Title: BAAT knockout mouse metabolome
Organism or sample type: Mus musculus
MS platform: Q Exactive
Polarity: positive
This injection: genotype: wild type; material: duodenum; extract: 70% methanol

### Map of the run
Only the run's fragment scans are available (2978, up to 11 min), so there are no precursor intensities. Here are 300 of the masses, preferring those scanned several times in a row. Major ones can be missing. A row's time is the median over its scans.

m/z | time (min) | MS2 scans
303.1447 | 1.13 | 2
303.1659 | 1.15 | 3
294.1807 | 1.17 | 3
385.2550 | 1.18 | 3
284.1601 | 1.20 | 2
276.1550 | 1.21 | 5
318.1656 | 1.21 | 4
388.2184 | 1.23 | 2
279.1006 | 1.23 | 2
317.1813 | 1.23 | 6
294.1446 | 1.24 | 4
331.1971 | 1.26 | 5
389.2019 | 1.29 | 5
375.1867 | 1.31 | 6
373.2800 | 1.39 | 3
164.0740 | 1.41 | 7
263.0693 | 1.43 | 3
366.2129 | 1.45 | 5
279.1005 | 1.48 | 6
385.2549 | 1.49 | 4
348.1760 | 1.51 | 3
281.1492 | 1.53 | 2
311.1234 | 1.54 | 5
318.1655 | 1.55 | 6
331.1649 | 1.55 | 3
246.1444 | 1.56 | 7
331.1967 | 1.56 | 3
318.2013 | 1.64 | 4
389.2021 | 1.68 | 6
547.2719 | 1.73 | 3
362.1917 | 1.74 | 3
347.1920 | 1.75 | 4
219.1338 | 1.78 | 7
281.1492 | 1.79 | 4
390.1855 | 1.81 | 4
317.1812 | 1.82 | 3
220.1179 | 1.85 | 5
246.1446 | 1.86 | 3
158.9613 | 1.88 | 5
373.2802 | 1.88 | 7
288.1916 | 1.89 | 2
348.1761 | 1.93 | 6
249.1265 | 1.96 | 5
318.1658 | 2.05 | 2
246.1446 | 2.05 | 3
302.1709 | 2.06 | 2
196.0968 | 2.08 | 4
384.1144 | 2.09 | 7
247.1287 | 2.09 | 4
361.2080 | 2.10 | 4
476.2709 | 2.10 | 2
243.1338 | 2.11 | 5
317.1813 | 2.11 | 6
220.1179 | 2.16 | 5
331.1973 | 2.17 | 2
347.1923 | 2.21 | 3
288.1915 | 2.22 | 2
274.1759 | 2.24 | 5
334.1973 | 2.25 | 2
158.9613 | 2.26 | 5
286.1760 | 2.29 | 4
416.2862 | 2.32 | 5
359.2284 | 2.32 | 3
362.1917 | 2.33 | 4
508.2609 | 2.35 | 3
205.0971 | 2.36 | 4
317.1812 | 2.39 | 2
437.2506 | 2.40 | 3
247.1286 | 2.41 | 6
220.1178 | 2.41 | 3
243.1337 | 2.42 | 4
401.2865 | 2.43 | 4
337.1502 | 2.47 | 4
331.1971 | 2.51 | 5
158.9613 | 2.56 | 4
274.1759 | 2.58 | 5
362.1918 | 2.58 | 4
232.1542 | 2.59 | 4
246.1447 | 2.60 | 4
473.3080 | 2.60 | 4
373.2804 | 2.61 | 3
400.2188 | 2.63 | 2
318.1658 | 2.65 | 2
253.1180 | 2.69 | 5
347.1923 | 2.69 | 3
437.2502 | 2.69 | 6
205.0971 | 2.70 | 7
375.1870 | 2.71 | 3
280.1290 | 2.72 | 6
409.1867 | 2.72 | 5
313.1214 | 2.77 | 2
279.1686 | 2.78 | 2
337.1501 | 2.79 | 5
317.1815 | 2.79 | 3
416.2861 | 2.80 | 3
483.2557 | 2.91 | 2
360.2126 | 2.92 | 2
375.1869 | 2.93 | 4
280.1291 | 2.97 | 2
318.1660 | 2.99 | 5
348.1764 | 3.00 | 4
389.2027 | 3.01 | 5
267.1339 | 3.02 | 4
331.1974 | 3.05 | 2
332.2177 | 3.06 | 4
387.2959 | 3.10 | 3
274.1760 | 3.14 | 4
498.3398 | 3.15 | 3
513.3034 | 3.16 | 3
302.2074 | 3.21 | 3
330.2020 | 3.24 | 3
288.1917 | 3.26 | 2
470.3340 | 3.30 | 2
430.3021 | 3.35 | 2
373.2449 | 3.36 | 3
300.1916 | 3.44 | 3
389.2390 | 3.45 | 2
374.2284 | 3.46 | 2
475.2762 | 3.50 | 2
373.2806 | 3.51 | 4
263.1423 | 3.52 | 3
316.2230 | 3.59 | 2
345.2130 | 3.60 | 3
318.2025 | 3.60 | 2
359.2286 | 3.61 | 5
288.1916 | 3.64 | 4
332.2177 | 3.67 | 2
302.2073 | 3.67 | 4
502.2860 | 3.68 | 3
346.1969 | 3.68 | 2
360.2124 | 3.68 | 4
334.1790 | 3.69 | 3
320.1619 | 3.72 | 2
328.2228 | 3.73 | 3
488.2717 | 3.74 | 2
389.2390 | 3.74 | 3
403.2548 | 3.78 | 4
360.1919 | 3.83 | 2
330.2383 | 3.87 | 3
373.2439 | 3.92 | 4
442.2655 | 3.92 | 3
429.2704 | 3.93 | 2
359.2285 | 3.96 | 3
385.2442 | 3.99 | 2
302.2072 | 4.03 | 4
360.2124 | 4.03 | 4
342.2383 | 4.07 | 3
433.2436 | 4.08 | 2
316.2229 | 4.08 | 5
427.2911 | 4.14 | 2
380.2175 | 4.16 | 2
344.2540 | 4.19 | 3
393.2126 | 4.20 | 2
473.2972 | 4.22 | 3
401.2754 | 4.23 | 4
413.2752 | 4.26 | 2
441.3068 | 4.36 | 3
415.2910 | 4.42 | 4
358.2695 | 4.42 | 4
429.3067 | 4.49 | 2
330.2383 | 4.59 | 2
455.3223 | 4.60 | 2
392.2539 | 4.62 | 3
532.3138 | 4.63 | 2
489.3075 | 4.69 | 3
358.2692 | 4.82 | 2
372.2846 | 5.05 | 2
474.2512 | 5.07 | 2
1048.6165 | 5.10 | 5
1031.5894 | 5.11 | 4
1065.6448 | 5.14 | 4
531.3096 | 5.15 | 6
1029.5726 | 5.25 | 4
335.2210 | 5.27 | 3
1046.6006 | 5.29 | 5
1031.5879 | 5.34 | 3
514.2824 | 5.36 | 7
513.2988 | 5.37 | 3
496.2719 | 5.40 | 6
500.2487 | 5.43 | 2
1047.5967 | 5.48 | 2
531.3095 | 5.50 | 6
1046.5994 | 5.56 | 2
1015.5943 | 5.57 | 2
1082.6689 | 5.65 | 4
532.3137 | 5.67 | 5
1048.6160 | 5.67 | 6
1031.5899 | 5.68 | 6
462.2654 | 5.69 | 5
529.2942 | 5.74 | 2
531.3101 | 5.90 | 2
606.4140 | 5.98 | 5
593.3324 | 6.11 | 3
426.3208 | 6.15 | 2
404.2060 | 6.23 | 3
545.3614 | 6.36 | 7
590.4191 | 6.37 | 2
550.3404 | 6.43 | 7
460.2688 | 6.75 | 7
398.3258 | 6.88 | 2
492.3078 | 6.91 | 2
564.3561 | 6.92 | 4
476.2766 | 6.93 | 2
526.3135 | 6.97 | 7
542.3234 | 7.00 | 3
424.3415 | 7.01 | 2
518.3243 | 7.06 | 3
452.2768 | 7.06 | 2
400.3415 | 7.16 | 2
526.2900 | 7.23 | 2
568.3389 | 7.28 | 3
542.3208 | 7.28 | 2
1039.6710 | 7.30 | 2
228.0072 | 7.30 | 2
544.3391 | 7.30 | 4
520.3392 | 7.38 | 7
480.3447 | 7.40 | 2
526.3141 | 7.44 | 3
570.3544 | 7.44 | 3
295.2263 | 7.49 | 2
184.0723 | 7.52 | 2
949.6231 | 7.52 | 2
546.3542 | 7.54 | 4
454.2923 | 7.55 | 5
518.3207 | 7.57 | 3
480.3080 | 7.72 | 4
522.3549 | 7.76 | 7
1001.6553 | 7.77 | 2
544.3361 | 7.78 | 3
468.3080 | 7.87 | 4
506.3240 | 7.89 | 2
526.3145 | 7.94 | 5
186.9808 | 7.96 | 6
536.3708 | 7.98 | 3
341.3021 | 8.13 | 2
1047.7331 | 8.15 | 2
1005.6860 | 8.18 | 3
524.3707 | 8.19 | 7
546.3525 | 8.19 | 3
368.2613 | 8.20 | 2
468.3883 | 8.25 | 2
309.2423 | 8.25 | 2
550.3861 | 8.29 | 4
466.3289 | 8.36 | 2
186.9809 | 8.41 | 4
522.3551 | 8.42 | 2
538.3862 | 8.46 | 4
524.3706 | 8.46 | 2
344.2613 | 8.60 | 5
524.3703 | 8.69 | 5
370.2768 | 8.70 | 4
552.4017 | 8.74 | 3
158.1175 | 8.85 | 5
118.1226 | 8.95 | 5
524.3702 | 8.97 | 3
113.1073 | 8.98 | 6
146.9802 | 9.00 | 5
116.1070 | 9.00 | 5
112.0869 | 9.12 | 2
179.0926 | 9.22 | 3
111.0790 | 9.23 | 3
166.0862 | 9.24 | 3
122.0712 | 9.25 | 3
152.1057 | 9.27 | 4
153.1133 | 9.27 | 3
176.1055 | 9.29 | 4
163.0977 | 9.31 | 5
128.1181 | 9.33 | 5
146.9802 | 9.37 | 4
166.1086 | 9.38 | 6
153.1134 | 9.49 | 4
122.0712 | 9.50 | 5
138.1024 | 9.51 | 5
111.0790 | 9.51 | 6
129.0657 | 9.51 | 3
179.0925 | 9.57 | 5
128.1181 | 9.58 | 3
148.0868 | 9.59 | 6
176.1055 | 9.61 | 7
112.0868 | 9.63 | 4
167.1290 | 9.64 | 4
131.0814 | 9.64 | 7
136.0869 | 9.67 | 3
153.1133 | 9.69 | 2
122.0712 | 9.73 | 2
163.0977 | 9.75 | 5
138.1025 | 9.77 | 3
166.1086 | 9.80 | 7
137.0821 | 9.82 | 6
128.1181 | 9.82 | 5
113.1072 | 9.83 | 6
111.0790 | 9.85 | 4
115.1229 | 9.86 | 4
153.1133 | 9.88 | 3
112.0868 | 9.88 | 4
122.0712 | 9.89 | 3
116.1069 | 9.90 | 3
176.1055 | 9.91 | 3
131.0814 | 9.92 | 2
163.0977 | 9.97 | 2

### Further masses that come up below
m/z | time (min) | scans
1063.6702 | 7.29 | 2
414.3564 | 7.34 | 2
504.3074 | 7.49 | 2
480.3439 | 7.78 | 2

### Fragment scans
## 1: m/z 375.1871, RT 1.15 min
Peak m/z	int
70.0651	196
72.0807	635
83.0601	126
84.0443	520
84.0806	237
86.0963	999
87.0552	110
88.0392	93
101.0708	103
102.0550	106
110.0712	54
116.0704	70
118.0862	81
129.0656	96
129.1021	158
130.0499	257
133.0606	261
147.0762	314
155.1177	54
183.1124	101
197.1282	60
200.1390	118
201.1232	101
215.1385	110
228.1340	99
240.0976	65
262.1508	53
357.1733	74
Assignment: Tentatively Leu-Asp-Gln, CC(C)CC(N)C(=O)NC(CC(=O)O)C(=O)NC(CCC(N)=O)C(=O)O or a related isomer (C15H26N4O7, [M+H]+). Confidence 0.52. Likely class: Polypeptides.
Chance of each structure for C15H26N4O7 [M+H]+:
0.16 Leu-Asp-Gln, CC(C)CC(N)C(=O)NC(CC(=O)O)C(=O)NC(CCC(N)=O)C(=O)O
0.84 other
Fragment ions:
m/z 70.0651 C4H8N+
m/z 72.0807 C4H10N+
m/z 83.0601 C4H7N2+
m/z 84.0443 C4H6NO+
m/z 84.0806 C5H10N+
m/z 86.0963 C5H12N+
m/z 87.0552 C3H7N2O+
m/z 88.0392 C3H6NO2+
m/z 101.0708 C4H9N2O+
m/z 102.0550 C4H8NO2+
m/z 110.0712 C5H8N3+
m/z 116.0704 C5H10NO2+
m/z 118.0862 C5H12NO2+
m/z 129.0656 C5H9N2O2+
m/z 129.1021 C6H13N2O+
m/z 130.0499 C5H8NO3+
m/z 133.0606 C4H9N2O3+
m/z 147.0762 C5H11N2O3+
m/z 155.1177 C8H15N2O+
m/z 183.1124 C9H15N2O2+
m/z 197.1282 C10H17N2O2+
m/z 200.1390 C9H18N3O2+
m/z 201.1232 C9H17N2O3+
m/z 215.1385 C10H19N2O3+
m/z 228.1340 C10H18N3O3+
m/z 240.0976 C10H14N3O4+

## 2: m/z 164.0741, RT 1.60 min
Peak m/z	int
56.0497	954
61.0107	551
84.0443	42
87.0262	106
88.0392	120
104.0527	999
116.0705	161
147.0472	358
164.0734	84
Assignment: Level 2: Methionine methyl ester | C6H13NO2S | [M+H]+ | S(C)CCC(N)C(=O)OC Stereochemistry is not determined.
Fragment ions:
m/z 56.0497 C3H6N+
m/z 61.0107 C2H5S+
m/z 84.0443 C4H6NO+
m/z 87.0262 C4H7S+ (loss of C2H7NO2)
m/z 88.0392 C3H6NO2+ (loss of C3H8S)
m/z 104.0527 C4H10NS+ (loss of C2H4O2)
m/z 116.0705 C5H10NO2+ (loss of CH4S)
m/z 147.0472 C6H11O2S+ (loss of NH3)
m/z 164.0734 C6H14NO2S+ precursor

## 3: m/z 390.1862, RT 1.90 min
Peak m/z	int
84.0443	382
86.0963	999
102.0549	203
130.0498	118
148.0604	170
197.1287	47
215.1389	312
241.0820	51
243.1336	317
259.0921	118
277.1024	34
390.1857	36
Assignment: Tentatively Leu-Glu-Glu, CC(C)CC(N)C(=O)NC(CCC(=O)O)C(=O)NC(CCC(=O)O)C(=O)O or a related isomer (C16H27N3O8, [M+H]+). Confidence 0.52. Likely class: Polypeptides.
Chance of each structure for C16H27N3O8 [M+H]+:
0.40 Leu-Glu-Glu, CC(C)CC(N)C(=O)NC(CCC(=O)O)C(=O)NC(CCC(=O)O)C(=O)O
0.06 Ile-Glu-Glu, CCC(C)C(N)C(=O)NC(CCC(=O)O)C(=O)NC(CCC(=O)O)C(=O)O
0.54 other
Fragment ions:
m/z 84.0443 C4H6NO+
m/z 86.0963 C5H12N+
m/z 102.0549 C4H8NO2+
m/z 130.0498 C5H8NO3+
m/z 148.0604 C5H10NO4+
m/z 197.1287 C10H17N2O2+
m/z 215.1389 C10H19N2O3+
m/z 241.0820 C10H13N2O5+
m/z 243.1336 C11H19N2O4+
m/z 259.0921 C10H15N2O6+
m/z 390.1857 C16H28N3O8+ precursor

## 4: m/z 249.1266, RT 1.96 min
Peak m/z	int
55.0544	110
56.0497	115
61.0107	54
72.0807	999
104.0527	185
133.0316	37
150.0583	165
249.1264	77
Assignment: Level 2: C10H20N2O3S | [M+H]+ | CSCCC(NC(=O)C(N)C(C)C)C(=O)O Stereochemistry is not determined.
Fragment ions:
m/z 55.0544 C4H7+
m/z 56.0497 C3H6N+
m/z 72.0807 C4H10N+ valine immonium
m/z 104.0527 C4H10NS+
m/z 133.0316 C5H9O2S+ (*C(CCSC)C(=O)O)
m/z 150.0583 C5H12NO2S+ (*NC(CCSC)C(=O)O)
m/z 249.1264 C10H21N2O3S+ precursor

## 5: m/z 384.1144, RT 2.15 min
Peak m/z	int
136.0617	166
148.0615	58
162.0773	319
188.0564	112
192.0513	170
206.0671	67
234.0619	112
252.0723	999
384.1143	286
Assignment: Level 2: S-N6-succinyladenosine | C14H17N5O8 | [M+H]+ | C1(CO)OC(n2cnc3c(NC(CC(=O)O)C(=O)O)ncnc32)C(O)C1O. Class: Nucleosides, nucleotides, and analogues > Purine nucleosides.
Fragment ions:
m/z 136.0617 C5H6N5+ protonated adenine
m/z 148.0615 C6H6N5+
m/z 162.0773 C7H8N5+
m/z 188.0564 C8H6N5O+
m/z 192.0513 C7H6N5O2+
m/z 206.0671 C8H8N5O2+
m/z 234.0619 C9H8N5O3+
m/z 252.0723 C9H10N5O4+ (*n1cnc2c(NC(CC(=O)O)C(=O)O)ncnc21)
m/z 384.1143 C14H18N5O8+ precursor

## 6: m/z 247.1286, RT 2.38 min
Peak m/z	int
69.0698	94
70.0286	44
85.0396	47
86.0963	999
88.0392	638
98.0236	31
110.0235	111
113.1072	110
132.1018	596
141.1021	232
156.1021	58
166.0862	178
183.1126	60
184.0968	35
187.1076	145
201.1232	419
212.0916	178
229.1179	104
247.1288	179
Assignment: Level 2: aspartylleucine | C10H18N2O5 | [M+H]+ | C(=O)(O)CC(N)C(=O)NC(CC(C)C)C(=O)O A positional isomer or stereoisomer could give the same spectrum.
Fragment ions:
m/z 69.0698 C5H9+
m/z 70.0286 C3H4NO+
m/z 85.0396 C3H5N2O+
m/z 86.0963 C5H12N+
m/z 88.0392 C3H6NO2+
m/z 98.0236 C4H4NO2+
m/z 110.0235 C5H4NO2+
m/z 113.1072 C6H13N2+
m/z 132.1018 C6H14NO2+
m/z 141.1021 C7H13N2O+
m/z 156.1021 C8H14NO2+ (loss of C2H5NO3)
m/z 166.0862 C9H12NO2+
m/z 183.1126 C9H15N2O2+ (loss of CH2O2 + H2O)
m/z 184.0968 C9H14NO3+ (loss of CH5NO2)
m/z 187.1076 C8H15N2O3+ (loss of C2H4O2)
m/z 201.1232 C9H17N2O3+ (loss of CH2O2)
m/z 212.0916 C10H14NO4+ (loss of H2O + NH3)
m/z 229.1179 C10H17N2O4+ (loss of H2O)
m/z 247.1288 C10H19N2O5+ precursor

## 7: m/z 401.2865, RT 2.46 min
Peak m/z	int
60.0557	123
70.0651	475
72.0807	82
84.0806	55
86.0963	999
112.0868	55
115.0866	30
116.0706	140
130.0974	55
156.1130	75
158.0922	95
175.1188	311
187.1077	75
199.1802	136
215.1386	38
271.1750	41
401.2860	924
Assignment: [M+H]+ of C18H36N6O4: isoleucylleucylarginine, CCC(C)C(N)C(=O)NC(CC(C)C)C(=O)NC(CCCN=C(N)N)C(=O)O, or an isomer much like it. Confidence 0.98.
Fragment ions:
m/z 70.0651 C4H8N+
m/z 72.0807 C4H10N+
m/z 84.0806 C5H10N+
m/z 86.0963 C5H12N+
m/z 112.0868 C5H10N3+
m/z 116.0706 C5H10NO2+
m/z 130.0974 C5H12N3O+
m/z 156.1130 C7H14N3O+
m/z 158.0922 C6H12N3O2+
m/z 175.1188 C6H15N4O2+
m/z 187.1077 C8H15N2O3+
m/z 199.1802 C11H23N2O+
m/z 401.2860 C18H37N6O4+ precursor

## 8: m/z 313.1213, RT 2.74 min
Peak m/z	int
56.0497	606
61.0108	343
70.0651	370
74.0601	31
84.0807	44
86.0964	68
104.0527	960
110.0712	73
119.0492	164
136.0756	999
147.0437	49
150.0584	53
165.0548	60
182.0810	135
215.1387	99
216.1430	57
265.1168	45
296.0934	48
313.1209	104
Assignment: [M+H]+ of C14H20N2O4S; probably Methionyl-tyrosine, CSCCC(N)C(=O)NC(Cc1ccc(O)cc1)C(=O)O or a near isomer. Confidence 0.75.
Fragment ions:
m/z 56.0497 C3H6N+
m/z 61.0108 C2H5S+
m/z 70.0651 C4H8N+
m/z 84.0807 C5H10N+
m/z 86.0964 C5H12N+
m/z 104.0527 C4H10NS+
m/z 119.0492 C8H7O+
m/z 136.0756 C8H10NO+
m/z 147.0437 C9H7O2+
m/z 150.0584 C5H12NO2S+
m/z 165.0548 C9H9O3+
m/z 182.0810 C9H12NO3+
m/z 215.1387 C10H19N2O3+ (loss of C4H2OS)
m/z 313.1209 C14H21N2O4S+ precursor

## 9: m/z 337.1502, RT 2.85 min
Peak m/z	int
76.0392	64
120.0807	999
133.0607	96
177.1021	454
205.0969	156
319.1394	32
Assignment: Tentatively NCC(=O)NC(Cc1ccccc1)C(=O)NCC(=O)NCC(=O)O or a related isomer (C15H20N4O5, [M+H]+). Confidence 0.68. Likely class: Polypeptides.
Fragment ions:
m/z 76.0392 C2H6NO2+
m/z 120.0807 C8H10N+
m/z 133.0607 C4H9N2O3+
m/z 177.1021 C10H13N2O+
m/z 205.0969 C11H13N2O2+

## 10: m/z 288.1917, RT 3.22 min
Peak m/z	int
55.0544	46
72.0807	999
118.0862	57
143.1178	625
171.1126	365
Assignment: [M+H]+ of C13H25N3O4; probably Ala-Val-Val, CC(N)C(=O)NC(C(=O)NC(C(=O)O)C(C)C)C(C)C or a near isomer. Confidence 0.71. Likely class: Polypeptides.
Fragment ions:
m/z 55.0544 C4H7+
m/z 72.0807 C4H10N+
m/z 118.0862 C5H12NO2+
m/z 143.1178 C7H15N2O+
m/z 171.1126 C8H15N2O2+

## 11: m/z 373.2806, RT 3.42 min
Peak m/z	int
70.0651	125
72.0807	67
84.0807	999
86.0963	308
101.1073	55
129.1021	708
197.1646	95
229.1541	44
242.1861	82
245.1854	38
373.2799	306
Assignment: Tentatively Leu-Lys-Leu, CC(C)CC(N)C(=O)NC(CCCCN)C(=O)NC(CC(C)C)C(=O)O or a related isomer (C18H36N4O4, [M+H]+). Confidence 0.52.
Fragment ions:
m/z 70.0651 C4H8N+
m/z 72.0807 C4H10N+
m/z 84.0807 C5H10N+
m/z 86.0963 C5H12N+
m/z 101.1073 C5H13N2+
m/z 129.1021 C6H13N2O+
m/z 197.1646 C11H21N2O+
m/z 229.1541 C11H21N2O3+
m/z 242.1861 C12H24N3O2+
m/z 373.2799 C18H37N4O4+ precursor

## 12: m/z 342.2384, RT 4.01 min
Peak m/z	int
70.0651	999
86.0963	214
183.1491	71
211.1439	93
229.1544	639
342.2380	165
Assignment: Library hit: diprotin A; C17H31N3O4; [M+H]+; CCC(C)C(N)C(=O)N1CCCC1C(=O)NC(C(=O)O)C(C)CC. No standard was run, so an isomer is possible. (Organic acids and derivatives / Carboxylic acids and derivatives).
Fragment ions:
m/z 70.0651 C4H8N+
m/z 86.0963 C5H12N+
m/z 183.1491 C10H19N2O+
m/z 211.1439 C11H19N2O2+
m/z 229.1544 C11H21N2O3+
m/z 342.2380 C17H32N3O4+ precursor

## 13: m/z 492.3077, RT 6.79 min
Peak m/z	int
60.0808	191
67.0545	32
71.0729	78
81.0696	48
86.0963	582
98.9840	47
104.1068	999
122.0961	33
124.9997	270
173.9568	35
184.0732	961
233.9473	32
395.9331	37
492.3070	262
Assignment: [M+H]+ of LPC 16:2, C24H46NO7P (rule-based lipid annotation). Double-bond position and branching are not determined.
Fragment ions:
m/z 60.0808 C3H10N+
m/z 81.0696 C6H9+
m/z 86.0963 C5H12N+
m/z 98.9840 H4O4P+
m/z 104.1068 C5H14NO+
m/z 124.9997 C2H6O4P+
m/z 184.0732 C5H15NO4P+
m/z 492.3070 C24H47NO7P+ precursor

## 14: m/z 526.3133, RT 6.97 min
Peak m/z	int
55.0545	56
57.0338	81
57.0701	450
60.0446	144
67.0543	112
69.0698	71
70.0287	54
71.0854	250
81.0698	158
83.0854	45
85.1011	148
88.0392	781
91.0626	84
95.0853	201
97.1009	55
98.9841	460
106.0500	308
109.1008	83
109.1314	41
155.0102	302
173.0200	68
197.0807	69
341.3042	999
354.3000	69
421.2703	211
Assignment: A weak lead: LPS 18:0, C24H48NO9P, [M+H]+. Confidence 0.70.
Fragment ions:
m/z 55.0545 C4H7+
m/z 57.0338 C3H5O+
m/z 57.0701 C4H9+
m/z 60.0446 C2H6NO+
m/z 67.0543 C5H7+
m/z 69.0698 C5H9+
m/z 70.0287 C3H4NO+
m/z 71.0854 C5H11+
m/z 81.0698 C6H9+
m/z 83.0854 C6H11+
m/z 85.1011 C6H13+
m/z 88.0392 C3H6NO2+
m/z 95.0853 C7H11+
m/z 97.1009 C7H13+
m/z 98.9841 H4O4P+
m/z 106.0500 C3H8NO3+
m/z 109.1008 C8H13+
m/z 155.0102 C3H8O5P+
m/z 173.0200 C3H10O6P+
m/z 197.0807 C10H13O4+
m/z 341.3042 C21H41O3+
m/z 354.3000 C21H40NO3+
m/z 421.2703 C21H42O6P+

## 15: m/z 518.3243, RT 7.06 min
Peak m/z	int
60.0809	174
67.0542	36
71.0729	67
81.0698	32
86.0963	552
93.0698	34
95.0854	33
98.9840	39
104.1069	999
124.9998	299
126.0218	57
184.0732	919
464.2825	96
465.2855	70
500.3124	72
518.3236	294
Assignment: [M+H]+ of LPC 18:3, C26H48NO7P (rule-based lipid annotation). Double-bond position and branching are not determined.
Fragment ions:
m/z 60.0809 C3H10N+
m/z 86.0963 C5H12N+
m/z 104.1069 C5H14NO+
m/z 124.9998 C2H6O4P+
m/z 184.0732 C5H15NO4P+
m/z 500.3124 C26H47NO6P+ (loss of H2O)
m/z 518.3236 C26H49NO7P+ precursor

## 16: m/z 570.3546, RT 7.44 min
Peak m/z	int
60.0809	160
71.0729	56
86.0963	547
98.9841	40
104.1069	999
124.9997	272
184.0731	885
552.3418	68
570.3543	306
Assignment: LPC 22:5, C30H52NO7P, [M+H]+; lysophosphatidylcholine by its class-specific fragments. The chain is known only by its carbons and double bonds.
Fragment ions:
m/z 60.0809 C3H10N+
m/z 86.0963 C5H12N+
m/z 104.1069 C5H14NO+
m/z 124.9997 C2H6O4P+
m/z 184.0731 C5H15NO4P+
m/z 570.3543 C30H53NO7P+ precursor

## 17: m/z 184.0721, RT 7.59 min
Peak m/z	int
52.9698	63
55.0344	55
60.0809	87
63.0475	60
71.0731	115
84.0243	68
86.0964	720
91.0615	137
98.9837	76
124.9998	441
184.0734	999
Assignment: [M]+ of C5H15NO4P: Phosphocholine, C[N+](C)(C)CCOP(=O)([O-])O. Confidence 0.94.
Chance of each structure for C5H14NO4P [M]+:
0.94 Phosphocholine, C[N+](C)(C)CCOP(=O)([O-])O
0.06 other
Fragment ions:
m/z 60.0809 C3H10N+ protonated trimethylamine
m/z 86.0964 C5H12N+ (loss of H3PO4)
m/z 98.9837 H4O4P+ (loss of C5H11N)
m/z 124.9998 C2H6O4P+ (loss of C3H9N)
m/z 184.0734 C5H15NO4P+ precursor

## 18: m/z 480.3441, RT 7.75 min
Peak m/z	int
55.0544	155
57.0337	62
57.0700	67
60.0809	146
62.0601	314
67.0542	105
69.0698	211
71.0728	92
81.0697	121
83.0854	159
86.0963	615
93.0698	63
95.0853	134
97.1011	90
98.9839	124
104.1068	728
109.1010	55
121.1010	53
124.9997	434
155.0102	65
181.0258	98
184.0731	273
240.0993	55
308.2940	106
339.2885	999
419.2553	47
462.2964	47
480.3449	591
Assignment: Likely the lipid LPC O-16:1 (C24H50NO6P, [M+H]+). Confidence 0.85.
Fragment ions:
m/z 55.0544 C4H7+
m/z 57.0337 C3H5O+
m/z 57.0700 C4H9+
m/z 60.0809 C3H10N+
m/z 62.0601 C2H8NO+
m/z 67.0542 C5H7+
m/z 69.0698 C5H9+
m/z 81.0697 C6H9+
m/z 83.0854 C6H11+
m/z 86.0963 C5H12N+
m/z 93.0698 C7H9+
m/z 95.0853 C7H11+
m/z 97.1011 C7H13+
m/z 98.9839 H4O4P+
m/z 104.1068 C5H14NO+
m/z 109.1010 C8H13+
m/z 121.1010 C9H13+
m/z 124.9997 C2H6O4P+
m/z 155.0102 C3H8O5P+
m/z 181.0258 C5H10O5P+
m/z 184.0731 C5H15NO4P+
m/z 240.0993 C8H19NO5P+
m/z 308.2940 C20H38NO+
m/z 339.2885 C21H39O3+
m/z 480.3449 C24H51NO6P+ precursor

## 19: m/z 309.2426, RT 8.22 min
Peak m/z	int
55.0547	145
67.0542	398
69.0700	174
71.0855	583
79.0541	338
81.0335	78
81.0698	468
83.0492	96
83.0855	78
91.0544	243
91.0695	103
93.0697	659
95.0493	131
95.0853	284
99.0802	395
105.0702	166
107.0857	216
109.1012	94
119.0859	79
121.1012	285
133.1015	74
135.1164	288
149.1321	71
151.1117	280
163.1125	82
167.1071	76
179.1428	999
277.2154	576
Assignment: A weak lead: FA 18:3;O methyl ester, C19H32O3, [M+H]+. Confidence 0.64.
Fragment ions:
m/z 55.0547 C4H7+
m/z 67.0542 C5H7+
m/z 69.0700 C5H9+
m/z 71.0855 C5H11+
m/z 79.0541 C6H7+
m/z 81.0335 C5H5O+
m/z 81.0698 C6H9+
m/z 83.0492 C5H7O+
m/z 83.0855 C6H11+
m/z 91.0544 C7H7+
m/z 93.0697 C7H9+
m/z 95.0493 C6H7O+
m/z 95.0853 C7H11+
m/z 99.0802 C6H11O+
m/z 105.0702 C8H9+
m/z 107.0857 C8H11+
m/z 109.1012 C8H13+
m/z 119.0859 C9H11+
m/z 121.1012 C9H13+
m/z 133.1015 C10H13+
m/z 135.1164 C10H15+
m/z 149.1321 C11H17+
m/z 151.1117 C10H15O+
m/z 163.1125 C11H15O+
m/z 167.1071 C10H15O2+
m/z 179.1428 C12H19O+
m/z 277.2154 C18H29O2+ (loss of CH4O)

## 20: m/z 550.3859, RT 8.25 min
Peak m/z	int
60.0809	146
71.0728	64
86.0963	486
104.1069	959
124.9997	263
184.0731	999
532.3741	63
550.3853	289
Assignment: Lipid: LPC 20:1 (C28H56NO7P, [M+H]+).
Fragment ions:
m/z 60.0809 C3H10N+
m/z 86.0963 C5H12N+
m/z 104.1069 C5H14NO+
m/z 124.9997 C2H6O4P+
m/z 184.0731 C5H15NO4P+
m/z 532.3741 C28H55NO6P+ (loss of H2O)
m/z 550.3853 C28H57NO7P+ precursor

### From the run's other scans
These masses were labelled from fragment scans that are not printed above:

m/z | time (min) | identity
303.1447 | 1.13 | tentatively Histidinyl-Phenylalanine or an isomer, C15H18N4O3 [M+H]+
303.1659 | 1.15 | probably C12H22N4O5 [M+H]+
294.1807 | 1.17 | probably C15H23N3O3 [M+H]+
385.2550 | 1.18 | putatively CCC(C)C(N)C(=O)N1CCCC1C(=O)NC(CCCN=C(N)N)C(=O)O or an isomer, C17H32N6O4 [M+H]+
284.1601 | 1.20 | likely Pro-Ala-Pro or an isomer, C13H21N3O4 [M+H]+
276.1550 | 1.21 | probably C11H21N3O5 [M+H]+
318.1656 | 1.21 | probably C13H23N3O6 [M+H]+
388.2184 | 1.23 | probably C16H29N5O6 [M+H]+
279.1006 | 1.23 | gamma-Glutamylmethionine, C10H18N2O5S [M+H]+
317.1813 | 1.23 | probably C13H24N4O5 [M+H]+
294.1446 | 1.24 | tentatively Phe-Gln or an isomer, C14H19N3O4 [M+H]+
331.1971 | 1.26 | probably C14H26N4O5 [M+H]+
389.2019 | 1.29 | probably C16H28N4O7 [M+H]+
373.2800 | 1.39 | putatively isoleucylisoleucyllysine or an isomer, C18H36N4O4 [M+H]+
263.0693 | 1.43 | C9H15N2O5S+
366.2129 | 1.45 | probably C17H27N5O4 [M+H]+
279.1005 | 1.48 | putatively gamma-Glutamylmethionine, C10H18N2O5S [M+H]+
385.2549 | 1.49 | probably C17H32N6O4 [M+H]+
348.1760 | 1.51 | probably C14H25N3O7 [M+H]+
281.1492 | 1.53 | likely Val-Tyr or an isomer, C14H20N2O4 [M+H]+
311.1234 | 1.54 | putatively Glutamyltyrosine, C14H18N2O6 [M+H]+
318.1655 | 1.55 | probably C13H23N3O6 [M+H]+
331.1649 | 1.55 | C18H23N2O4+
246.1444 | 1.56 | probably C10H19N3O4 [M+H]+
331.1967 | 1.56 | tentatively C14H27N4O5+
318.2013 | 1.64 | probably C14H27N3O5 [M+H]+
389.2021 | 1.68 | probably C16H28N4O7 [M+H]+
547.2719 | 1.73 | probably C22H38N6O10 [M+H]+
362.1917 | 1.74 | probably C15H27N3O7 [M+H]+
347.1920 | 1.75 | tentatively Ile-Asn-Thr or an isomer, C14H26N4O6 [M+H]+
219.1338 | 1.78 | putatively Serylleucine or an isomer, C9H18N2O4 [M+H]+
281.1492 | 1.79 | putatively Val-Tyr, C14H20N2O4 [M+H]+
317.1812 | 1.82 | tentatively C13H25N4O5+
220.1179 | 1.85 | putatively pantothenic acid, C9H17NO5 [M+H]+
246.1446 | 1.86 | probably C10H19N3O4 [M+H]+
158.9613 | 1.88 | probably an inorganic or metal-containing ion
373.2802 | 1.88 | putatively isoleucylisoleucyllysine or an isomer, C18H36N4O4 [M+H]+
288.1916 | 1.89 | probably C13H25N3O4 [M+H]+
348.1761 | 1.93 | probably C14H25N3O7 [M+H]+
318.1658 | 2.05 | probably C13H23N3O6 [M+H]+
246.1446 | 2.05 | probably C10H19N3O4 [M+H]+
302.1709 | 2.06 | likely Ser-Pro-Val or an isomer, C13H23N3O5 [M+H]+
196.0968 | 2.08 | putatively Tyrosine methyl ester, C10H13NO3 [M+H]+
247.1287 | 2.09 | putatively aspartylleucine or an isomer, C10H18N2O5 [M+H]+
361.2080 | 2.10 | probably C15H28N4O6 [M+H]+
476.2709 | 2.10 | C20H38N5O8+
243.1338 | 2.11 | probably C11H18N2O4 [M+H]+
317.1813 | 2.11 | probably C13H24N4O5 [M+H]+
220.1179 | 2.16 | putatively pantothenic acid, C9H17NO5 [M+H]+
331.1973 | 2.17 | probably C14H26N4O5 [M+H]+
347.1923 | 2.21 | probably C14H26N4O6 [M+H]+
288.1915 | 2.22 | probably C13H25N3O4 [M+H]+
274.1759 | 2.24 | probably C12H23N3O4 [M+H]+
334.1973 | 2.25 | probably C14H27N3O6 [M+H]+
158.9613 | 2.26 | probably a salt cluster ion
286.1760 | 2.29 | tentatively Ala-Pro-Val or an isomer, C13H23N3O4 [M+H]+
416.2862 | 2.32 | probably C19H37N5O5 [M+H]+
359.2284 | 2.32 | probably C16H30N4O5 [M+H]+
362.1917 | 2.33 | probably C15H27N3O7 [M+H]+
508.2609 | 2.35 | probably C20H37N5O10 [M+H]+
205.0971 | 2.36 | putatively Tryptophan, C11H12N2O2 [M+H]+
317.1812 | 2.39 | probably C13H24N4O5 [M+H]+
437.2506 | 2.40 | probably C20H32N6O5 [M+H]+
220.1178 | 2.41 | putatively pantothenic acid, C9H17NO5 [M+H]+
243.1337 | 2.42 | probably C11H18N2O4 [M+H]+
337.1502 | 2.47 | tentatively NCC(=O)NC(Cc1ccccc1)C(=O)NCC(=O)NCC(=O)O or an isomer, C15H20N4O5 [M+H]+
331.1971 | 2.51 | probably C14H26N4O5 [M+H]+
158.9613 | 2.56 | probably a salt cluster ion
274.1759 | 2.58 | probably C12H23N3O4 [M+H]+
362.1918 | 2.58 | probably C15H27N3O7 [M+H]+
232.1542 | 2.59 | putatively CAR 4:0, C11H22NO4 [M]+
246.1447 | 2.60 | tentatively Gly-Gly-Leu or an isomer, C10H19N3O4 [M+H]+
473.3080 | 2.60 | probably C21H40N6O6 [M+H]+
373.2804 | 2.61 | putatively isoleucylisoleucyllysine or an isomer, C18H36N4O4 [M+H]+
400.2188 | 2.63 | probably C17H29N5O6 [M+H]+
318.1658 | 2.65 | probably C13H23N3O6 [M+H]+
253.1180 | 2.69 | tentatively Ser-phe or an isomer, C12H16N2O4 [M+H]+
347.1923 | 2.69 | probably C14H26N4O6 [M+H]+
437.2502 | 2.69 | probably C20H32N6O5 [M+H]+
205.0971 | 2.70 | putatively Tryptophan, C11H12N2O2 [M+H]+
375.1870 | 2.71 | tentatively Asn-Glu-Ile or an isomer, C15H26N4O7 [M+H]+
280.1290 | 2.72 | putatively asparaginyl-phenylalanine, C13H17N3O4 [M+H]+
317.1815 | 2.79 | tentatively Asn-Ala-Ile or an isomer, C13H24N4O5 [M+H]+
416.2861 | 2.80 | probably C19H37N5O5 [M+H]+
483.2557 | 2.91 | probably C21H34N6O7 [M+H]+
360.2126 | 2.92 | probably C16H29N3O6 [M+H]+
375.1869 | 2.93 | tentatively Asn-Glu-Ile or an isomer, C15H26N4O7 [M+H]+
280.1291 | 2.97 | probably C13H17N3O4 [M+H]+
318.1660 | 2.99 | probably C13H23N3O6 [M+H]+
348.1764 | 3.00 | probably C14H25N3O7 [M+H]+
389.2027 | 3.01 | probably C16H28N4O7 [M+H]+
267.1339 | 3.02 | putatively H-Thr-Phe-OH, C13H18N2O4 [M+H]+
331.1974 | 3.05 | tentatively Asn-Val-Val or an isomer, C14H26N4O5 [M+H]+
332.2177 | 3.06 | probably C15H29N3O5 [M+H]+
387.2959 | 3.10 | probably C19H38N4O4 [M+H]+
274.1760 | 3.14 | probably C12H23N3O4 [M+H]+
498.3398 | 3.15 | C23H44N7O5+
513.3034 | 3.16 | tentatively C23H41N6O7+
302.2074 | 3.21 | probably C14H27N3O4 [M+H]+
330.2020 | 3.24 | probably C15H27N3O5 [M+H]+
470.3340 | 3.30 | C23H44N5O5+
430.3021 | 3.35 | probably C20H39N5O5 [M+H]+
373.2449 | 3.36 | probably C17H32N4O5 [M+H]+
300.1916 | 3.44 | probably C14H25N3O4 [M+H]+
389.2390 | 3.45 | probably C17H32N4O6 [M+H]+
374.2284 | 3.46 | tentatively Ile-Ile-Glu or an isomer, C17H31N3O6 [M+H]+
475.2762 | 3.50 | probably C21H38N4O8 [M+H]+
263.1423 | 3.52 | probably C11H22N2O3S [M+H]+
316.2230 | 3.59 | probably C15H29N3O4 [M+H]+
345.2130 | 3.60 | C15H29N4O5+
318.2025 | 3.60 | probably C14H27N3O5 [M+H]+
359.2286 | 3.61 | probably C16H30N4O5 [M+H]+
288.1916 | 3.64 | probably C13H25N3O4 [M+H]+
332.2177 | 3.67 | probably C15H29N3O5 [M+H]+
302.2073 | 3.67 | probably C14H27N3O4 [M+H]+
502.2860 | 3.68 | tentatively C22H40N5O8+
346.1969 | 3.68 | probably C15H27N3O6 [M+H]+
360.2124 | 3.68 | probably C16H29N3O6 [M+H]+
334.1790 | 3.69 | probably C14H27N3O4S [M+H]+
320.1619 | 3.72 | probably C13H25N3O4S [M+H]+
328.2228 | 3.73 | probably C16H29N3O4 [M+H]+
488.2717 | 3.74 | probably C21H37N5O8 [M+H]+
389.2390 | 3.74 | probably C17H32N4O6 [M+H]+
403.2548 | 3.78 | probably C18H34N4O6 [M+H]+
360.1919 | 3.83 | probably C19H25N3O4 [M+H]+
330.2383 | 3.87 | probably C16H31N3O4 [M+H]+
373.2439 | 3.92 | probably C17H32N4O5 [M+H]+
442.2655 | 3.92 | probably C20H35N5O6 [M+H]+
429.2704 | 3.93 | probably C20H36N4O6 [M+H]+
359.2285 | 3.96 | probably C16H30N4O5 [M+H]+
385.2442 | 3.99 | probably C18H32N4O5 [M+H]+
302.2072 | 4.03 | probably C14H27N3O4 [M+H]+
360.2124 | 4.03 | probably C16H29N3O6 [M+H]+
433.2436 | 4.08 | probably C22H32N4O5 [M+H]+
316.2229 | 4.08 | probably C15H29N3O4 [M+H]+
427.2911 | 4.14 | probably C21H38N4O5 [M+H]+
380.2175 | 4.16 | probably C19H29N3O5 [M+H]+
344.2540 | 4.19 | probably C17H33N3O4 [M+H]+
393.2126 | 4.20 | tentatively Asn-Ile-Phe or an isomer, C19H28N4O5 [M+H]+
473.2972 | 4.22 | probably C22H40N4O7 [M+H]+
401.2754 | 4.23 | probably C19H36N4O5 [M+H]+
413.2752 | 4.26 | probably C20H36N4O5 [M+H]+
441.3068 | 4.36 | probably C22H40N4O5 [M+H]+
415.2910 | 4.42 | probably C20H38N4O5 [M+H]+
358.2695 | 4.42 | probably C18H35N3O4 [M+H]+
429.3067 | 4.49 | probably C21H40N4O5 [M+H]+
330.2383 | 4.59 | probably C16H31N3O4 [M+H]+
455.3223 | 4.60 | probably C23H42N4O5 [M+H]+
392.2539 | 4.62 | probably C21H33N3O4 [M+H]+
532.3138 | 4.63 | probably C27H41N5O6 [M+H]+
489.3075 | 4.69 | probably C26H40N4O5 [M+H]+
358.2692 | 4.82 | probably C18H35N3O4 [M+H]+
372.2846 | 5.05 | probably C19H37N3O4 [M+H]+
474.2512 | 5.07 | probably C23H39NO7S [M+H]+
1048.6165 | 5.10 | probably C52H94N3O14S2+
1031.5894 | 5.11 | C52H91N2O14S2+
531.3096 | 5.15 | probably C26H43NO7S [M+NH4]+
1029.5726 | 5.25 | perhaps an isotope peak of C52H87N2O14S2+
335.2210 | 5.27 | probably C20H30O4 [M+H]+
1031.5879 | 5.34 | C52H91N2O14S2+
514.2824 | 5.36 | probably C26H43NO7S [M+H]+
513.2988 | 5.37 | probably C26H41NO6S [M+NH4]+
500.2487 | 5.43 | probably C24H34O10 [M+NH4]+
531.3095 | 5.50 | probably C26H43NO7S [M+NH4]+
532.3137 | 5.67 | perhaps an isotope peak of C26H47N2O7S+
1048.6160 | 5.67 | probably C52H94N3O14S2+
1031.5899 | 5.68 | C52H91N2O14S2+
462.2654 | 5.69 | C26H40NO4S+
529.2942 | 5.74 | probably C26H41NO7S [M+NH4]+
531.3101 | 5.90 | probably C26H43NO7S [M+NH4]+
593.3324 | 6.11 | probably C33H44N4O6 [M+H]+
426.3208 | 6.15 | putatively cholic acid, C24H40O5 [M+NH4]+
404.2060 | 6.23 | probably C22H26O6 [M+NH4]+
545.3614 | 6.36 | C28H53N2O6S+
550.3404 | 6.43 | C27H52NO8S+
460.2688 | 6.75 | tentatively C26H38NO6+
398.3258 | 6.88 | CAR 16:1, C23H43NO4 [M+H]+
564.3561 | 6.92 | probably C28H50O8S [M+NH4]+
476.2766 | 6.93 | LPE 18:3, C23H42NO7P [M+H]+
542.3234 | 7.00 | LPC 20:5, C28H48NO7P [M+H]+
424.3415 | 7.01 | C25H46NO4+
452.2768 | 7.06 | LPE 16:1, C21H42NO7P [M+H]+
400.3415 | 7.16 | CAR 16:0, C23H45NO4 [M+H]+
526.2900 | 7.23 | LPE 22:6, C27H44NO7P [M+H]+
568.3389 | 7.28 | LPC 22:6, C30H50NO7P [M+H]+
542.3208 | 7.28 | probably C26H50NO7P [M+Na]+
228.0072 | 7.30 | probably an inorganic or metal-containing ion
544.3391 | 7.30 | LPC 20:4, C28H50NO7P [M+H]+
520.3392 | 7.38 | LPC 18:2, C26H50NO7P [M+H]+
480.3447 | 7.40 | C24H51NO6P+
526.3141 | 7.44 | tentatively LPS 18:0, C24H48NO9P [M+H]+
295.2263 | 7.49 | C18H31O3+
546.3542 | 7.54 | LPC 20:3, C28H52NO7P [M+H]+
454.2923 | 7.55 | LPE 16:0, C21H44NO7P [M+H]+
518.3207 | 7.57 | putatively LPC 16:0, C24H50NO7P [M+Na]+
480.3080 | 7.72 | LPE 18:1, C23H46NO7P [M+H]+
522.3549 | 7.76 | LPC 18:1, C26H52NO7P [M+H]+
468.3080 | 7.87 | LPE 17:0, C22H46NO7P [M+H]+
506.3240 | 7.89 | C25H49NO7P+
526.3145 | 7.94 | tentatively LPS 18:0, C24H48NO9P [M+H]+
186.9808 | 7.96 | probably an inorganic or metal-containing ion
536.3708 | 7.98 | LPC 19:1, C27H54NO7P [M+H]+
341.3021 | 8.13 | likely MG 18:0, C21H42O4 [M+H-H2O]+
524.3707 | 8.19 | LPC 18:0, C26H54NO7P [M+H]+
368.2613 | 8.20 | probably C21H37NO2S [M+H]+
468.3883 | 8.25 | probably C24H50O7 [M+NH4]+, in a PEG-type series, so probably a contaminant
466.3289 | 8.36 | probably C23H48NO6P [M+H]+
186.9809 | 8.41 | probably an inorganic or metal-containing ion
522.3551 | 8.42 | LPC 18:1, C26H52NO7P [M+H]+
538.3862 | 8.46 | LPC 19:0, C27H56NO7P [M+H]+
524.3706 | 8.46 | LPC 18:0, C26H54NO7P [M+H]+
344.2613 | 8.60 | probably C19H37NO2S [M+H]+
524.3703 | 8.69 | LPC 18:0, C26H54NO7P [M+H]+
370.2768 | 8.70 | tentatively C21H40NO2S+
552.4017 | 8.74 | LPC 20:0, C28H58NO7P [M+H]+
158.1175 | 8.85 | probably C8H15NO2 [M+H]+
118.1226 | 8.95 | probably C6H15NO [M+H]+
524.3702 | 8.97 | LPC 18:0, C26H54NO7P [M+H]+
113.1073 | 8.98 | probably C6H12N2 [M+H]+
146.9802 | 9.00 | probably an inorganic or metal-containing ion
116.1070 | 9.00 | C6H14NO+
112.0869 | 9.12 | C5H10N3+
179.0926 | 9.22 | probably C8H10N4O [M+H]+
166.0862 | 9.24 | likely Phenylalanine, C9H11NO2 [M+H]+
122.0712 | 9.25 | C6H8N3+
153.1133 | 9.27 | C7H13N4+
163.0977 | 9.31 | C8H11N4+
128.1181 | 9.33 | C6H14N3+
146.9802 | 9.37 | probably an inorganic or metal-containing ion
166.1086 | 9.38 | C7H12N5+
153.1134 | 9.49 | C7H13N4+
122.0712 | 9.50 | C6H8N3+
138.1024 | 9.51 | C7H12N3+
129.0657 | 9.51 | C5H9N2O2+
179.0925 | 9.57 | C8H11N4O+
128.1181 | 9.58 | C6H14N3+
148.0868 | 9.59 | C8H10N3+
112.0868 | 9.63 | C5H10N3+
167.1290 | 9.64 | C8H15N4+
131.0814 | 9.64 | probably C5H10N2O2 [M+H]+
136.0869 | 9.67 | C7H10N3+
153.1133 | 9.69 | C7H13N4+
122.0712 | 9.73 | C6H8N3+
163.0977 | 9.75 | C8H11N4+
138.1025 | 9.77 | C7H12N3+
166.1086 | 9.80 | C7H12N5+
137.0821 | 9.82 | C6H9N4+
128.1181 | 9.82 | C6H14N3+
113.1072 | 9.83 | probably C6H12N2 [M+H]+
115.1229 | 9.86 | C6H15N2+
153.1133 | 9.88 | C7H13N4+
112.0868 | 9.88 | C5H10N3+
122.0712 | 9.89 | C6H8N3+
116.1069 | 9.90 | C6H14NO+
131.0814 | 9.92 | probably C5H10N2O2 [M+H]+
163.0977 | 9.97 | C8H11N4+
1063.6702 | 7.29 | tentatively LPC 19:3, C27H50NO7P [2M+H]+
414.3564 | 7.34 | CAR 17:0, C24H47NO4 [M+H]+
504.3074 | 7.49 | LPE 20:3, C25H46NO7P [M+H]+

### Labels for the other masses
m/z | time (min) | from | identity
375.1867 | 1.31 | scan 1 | tentatively Leu-Asp-Gln or an isomer, C15H26N4O7 [M+H]+
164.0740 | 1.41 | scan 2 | putatively Methionine methyl ester, C6H13NO2S [M+H]+
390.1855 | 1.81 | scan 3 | tentatively Leu-Glu-Glu or an isomer, C16H27N3O8 [M+H]+
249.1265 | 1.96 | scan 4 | putatively CSCCC(NC(=O)C(N)C(C)C)C(=O)O, C10H20N2O3S [M+H]+
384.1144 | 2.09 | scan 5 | putatively S-N6-succinyladenosine, C14H17N5O8 [M+H]+
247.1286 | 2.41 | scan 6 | putatively aspartylleucine or an isomer, C10H18N2O5 [M+H]+
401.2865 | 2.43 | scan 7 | isoleucylleucylarginine or an isomer, C18H36N6O4 [M+H]+
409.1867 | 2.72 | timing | probably [2M+H]+ of the molecule that gives 205.0971 (putatively Tryptophan)
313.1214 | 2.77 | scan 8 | likely Methionyl-tyrosine or an isomer, C14H20N2O4S [M+H]+
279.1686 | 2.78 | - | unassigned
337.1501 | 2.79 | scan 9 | tentatively NCC(=O)NC(Cc1ccccc1)C(=O)NCC(=O)NCC(=O)O or an isomer, C15H20N4O5 [M+H]+
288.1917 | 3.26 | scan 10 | likely Ala-Val-Val or an isomer, C13H25N3O4 [M+H]+
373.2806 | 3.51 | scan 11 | tentatively Leu-Lys-Leu or an isomer, C18H36N4O4 [M+H]+
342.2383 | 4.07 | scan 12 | putatively diprotin A or an isomer, C17H31N3O4 [M+H]+
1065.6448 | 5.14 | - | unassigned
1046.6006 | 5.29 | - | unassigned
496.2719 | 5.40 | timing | probably [M+H]+ of the molecule that gives 513.2988 (C26H41NO6S)
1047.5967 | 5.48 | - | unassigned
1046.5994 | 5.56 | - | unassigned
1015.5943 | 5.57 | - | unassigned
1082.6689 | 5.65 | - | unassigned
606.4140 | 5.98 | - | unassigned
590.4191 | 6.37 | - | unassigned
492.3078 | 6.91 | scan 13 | LPC 16:2, C24H46NO7P [M+H]+
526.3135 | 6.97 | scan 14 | tentatively LPS 18:0, C24H48NO9P [M+H]+
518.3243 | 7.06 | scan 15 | LPC 18:3, C26H48NO7P [M+H]+
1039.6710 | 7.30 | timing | probably [2M+H]+ of the molecule that gives 520.3392 (LPC 18:2)
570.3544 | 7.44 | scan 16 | LPC 22:5, C30H52NO7P [M+H]+
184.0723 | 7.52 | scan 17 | Phosphocholine, C5H15NO4P [M]+
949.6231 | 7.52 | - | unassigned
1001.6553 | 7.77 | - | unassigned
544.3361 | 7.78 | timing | probably [M+Na]+ of the molecule that gives 522.3549 (LPC 18:1)
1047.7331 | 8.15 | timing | probably [2M+H]+ of the molecule that gives 524.3707 (LPC 18:0)
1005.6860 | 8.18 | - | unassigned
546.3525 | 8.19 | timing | probably [M+Na]+ of the molecule that gives 524.3707 (LPC 18:0)
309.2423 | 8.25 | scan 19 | tentatively FA 18:3;O methyl ester, C19H32O3 [M+H]+
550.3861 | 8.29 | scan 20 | LPC 20:1, C28H56NO7P [M+H]+
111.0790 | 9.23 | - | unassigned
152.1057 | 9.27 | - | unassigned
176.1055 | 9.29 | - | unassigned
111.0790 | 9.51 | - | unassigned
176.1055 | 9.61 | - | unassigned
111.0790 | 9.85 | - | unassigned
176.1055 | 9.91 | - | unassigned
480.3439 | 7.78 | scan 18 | likely LPC O-16:1, C24H50NO6P [M+H]+

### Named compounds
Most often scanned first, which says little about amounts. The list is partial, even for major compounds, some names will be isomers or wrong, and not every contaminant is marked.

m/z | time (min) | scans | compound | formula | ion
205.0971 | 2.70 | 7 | putatively Tryptophan | C11H12N2O2 | [M+H]+
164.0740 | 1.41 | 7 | putatively Methionine methyl ester | C6H13NO2S | [M+H]+
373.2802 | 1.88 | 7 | putatively isoleucylisoleucyllysine or an isomer | C18H36N4O4 | [M+H]+
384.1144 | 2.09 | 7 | putatively S-N6-succinyladenosine | C14H17N5O8 | [M+H]+
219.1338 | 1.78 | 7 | putatively Serylleucine or an isomer | C9H18N2O4 | [M+H]+
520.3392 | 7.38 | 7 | LPC 18:2 | C26H50NO7P | [M+H]+
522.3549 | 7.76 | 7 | LPC 18:1 | C26H52NO7P | [M+H]+
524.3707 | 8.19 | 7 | LPC 18:0 | C26H54NO7P | [M+H]+
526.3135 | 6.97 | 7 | tentatively LPS 18:0 | C24H48NO9P | [M+H]+
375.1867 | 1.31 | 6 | tentatively Leu-Asp-Gln or an isomer | C15H26N4O7 | [M+H]+
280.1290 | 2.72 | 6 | putatively asparaginyl-phenylalanine | C13H17N3O4 | [M+H]+
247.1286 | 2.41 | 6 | putatively aspartylleucine or an isomer | C10H18N2O5 | [M+H]+
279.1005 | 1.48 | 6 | putatively gamma-Glutamylmethionine | C10H18N2O5S | [M+H]+
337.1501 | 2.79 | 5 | tentatively NCC(=O)NC(Cc1ccccc1)C(=O)NCC(=O)NCC(=O)O or an isomer | C15H20N4O5 | [M+H]+
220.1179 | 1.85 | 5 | putatively pantothenic acid | C9H17NO5 | [M+H]+
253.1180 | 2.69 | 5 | tentatively Ser-phe or an isomer | C12H16N2O4 | [M+H]+
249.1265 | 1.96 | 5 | putatively CSCCC(NC(=O)C(N)C(C)C)C(=O)O | C10H20N2O3S | [M+H]+
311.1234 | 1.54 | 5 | putatively Glutamyltyrosine | C14H18N2O6 | [M+H]+
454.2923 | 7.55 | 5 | LPE 16:0 | C21H44NO7P | [M+H]+
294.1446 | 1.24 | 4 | tentatively Phe-Gln or an isomer | C14H19N3O4 | [M+H]+
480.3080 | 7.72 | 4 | LPE 18:1 | C23H46NO7P | [M+H]+
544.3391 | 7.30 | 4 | LPC 20:4 | C28H50NO7P | [M+H]+
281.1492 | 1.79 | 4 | putatively Val-Tyr | C14H20N2O4 | [M+H]+
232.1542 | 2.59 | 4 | putatively CAR 4:0 | C11H22NO4 | [M]+
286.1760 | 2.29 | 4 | tentatively Ala-Pro-Val or an isomer | C13H23N3O4 | [M+H]+
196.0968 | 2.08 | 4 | putatively Tyrosine methyl ester | C10H13NO3 | [M+H]+
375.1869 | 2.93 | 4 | tentatively Asn-Glu-Ile or an isomer | C15H26N4O7 | [M+H]+
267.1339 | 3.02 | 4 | putatively H-Thr-Phe-OH | C13H18N2O4 | [M+H]+
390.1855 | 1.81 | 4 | tentatively Leu-Glu-Glu or an isomer | C16H27N3O8 | [M+H]+
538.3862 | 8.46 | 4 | LPC 19:0 | C27H56NO7P | [M+H]+
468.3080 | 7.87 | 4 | LPE 17:0 | C22H46NO7P | [M+H]+
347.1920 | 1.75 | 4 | tentatively Ile-Asn-Thr or an isomer | C14H26N4O6 | [M+H]+
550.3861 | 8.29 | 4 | LPC 20:1 | C28H56NO7P | [M+H]+
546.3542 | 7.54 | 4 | LPC 20:3 | C28H52NO7P | [M+H]+
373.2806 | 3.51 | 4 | tentatively Leu-Lys-Leu or an isomer | C18H36N4O4 | [M+H]+
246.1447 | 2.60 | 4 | tentatively Gly-Gly-Leu or an isomer | C10H19N3O4 | [M+H]+
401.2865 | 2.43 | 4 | isoleucylleucylarginine or an isomer | C18H36N6O4 | [M+H]+
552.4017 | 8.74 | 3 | LPC 20:0 | C28H58NO7P | [M+H]+
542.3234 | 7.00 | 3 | LPC 20:5 | C28H48NO7P | [M+H]+
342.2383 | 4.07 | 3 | putatively diprotin A or an isomer | C17H31N3O4 | [M+H]+
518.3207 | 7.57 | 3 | putatively LPC 16:0 | C24H50NO7P | [M+Na]+
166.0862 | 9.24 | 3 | likely Phenylalanine | C9H11NO2 | [M+H]+
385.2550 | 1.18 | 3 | putatively CCC(C)C(N)C(=O)N1CCCC1C(=O)NC(CCCN=C(N)N)C(=O)O or an isomer | C17H32N6O4 | [M+H]+
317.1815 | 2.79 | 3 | tentatively Asn-Ala-Ile or an isomer | C13H24N4O5 | [M+H]+
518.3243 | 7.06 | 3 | LPC 18:3 | C26H48NO7P | [M+H]+
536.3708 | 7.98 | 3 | LPC 19:1 | C27H54NO7P | [M+H]+
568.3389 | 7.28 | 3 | LPC 22:6 | C30H50NO7P | [M+H]+
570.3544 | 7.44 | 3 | LPC 22:5 | C30H52NO7P | [M+H]+
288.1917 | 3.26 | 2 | likely Ala-Val-Val or an isomer | C13H25N3O4 | [M+H]+
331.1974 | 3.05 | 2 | tentatively Asn-Val-Val or an isomer | C14H26N4O5 | [M+H]+
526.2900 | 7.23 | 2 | LPE 22:6 | C27H44NO7P | [M+H]+
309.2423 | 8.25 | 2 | tentatively FA 18:3;O methyl ester | C19H32O3 | [M+H]+
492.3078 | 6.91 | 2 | LPC 16:2 | C24H46NO7P | [M+H]+
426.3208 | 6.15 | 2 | putatively cholic acid | C24H40O5 | [M+NH4]+
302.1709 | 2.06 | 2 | likely Ser-Pro-Val or an isomer | C13H23N3O5 | [M+H]+
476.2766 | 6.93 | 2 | LPE 18:3 | C23H42NO7P | [M+H]+
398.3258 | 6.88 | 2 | CAR 16:1 | C23H43NO4 | [M+H]+
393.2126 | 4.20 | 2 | tentatively Asn-Ile-Phe or an isomer | C19H28N4O5 | [M+H]+
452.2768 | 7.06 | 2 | LPE 16:1 | C21H42NO7P | [M+H]+
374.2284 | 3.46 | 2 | tentatively Ile-Ile-Glu or an isomer | C17H31N3O6 | [M+H]+
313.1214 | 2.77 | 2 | likely Methionyl-tyrosine or an isomer | C14H20N2O4S | [M+H]+
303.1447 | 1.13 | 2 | tentatively Histidinyl-Phenylalanine or an isomer | C15H18N4O3 | [M+H]+
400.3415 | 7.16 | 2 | CAR 16:0 | C23H45NO4 | [M+H]+
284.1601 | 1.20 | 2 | likely Pro-Ala-Pro or an isomer | C13H21N3O4 | [M+H]+
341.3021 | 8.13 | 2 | likely MG 18:0 | C21H42O4 | [M+H-H2O]+
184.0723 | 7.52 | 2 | Phosphocholine | C5H15NO4P | [M]+
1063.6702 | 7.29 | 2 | tentatively LPC 19:3 | C27H50NO7P | [2M+H]+
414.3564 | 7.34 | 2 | CAR 17:0 | C24H47NO4 | [M+H]+
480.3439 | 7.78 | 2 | likely LPC O-16:1 | C24H50NO6P | [M+H]+
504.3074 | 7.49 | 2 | LPE 20:3 | C25H46NO7P | [M+H]+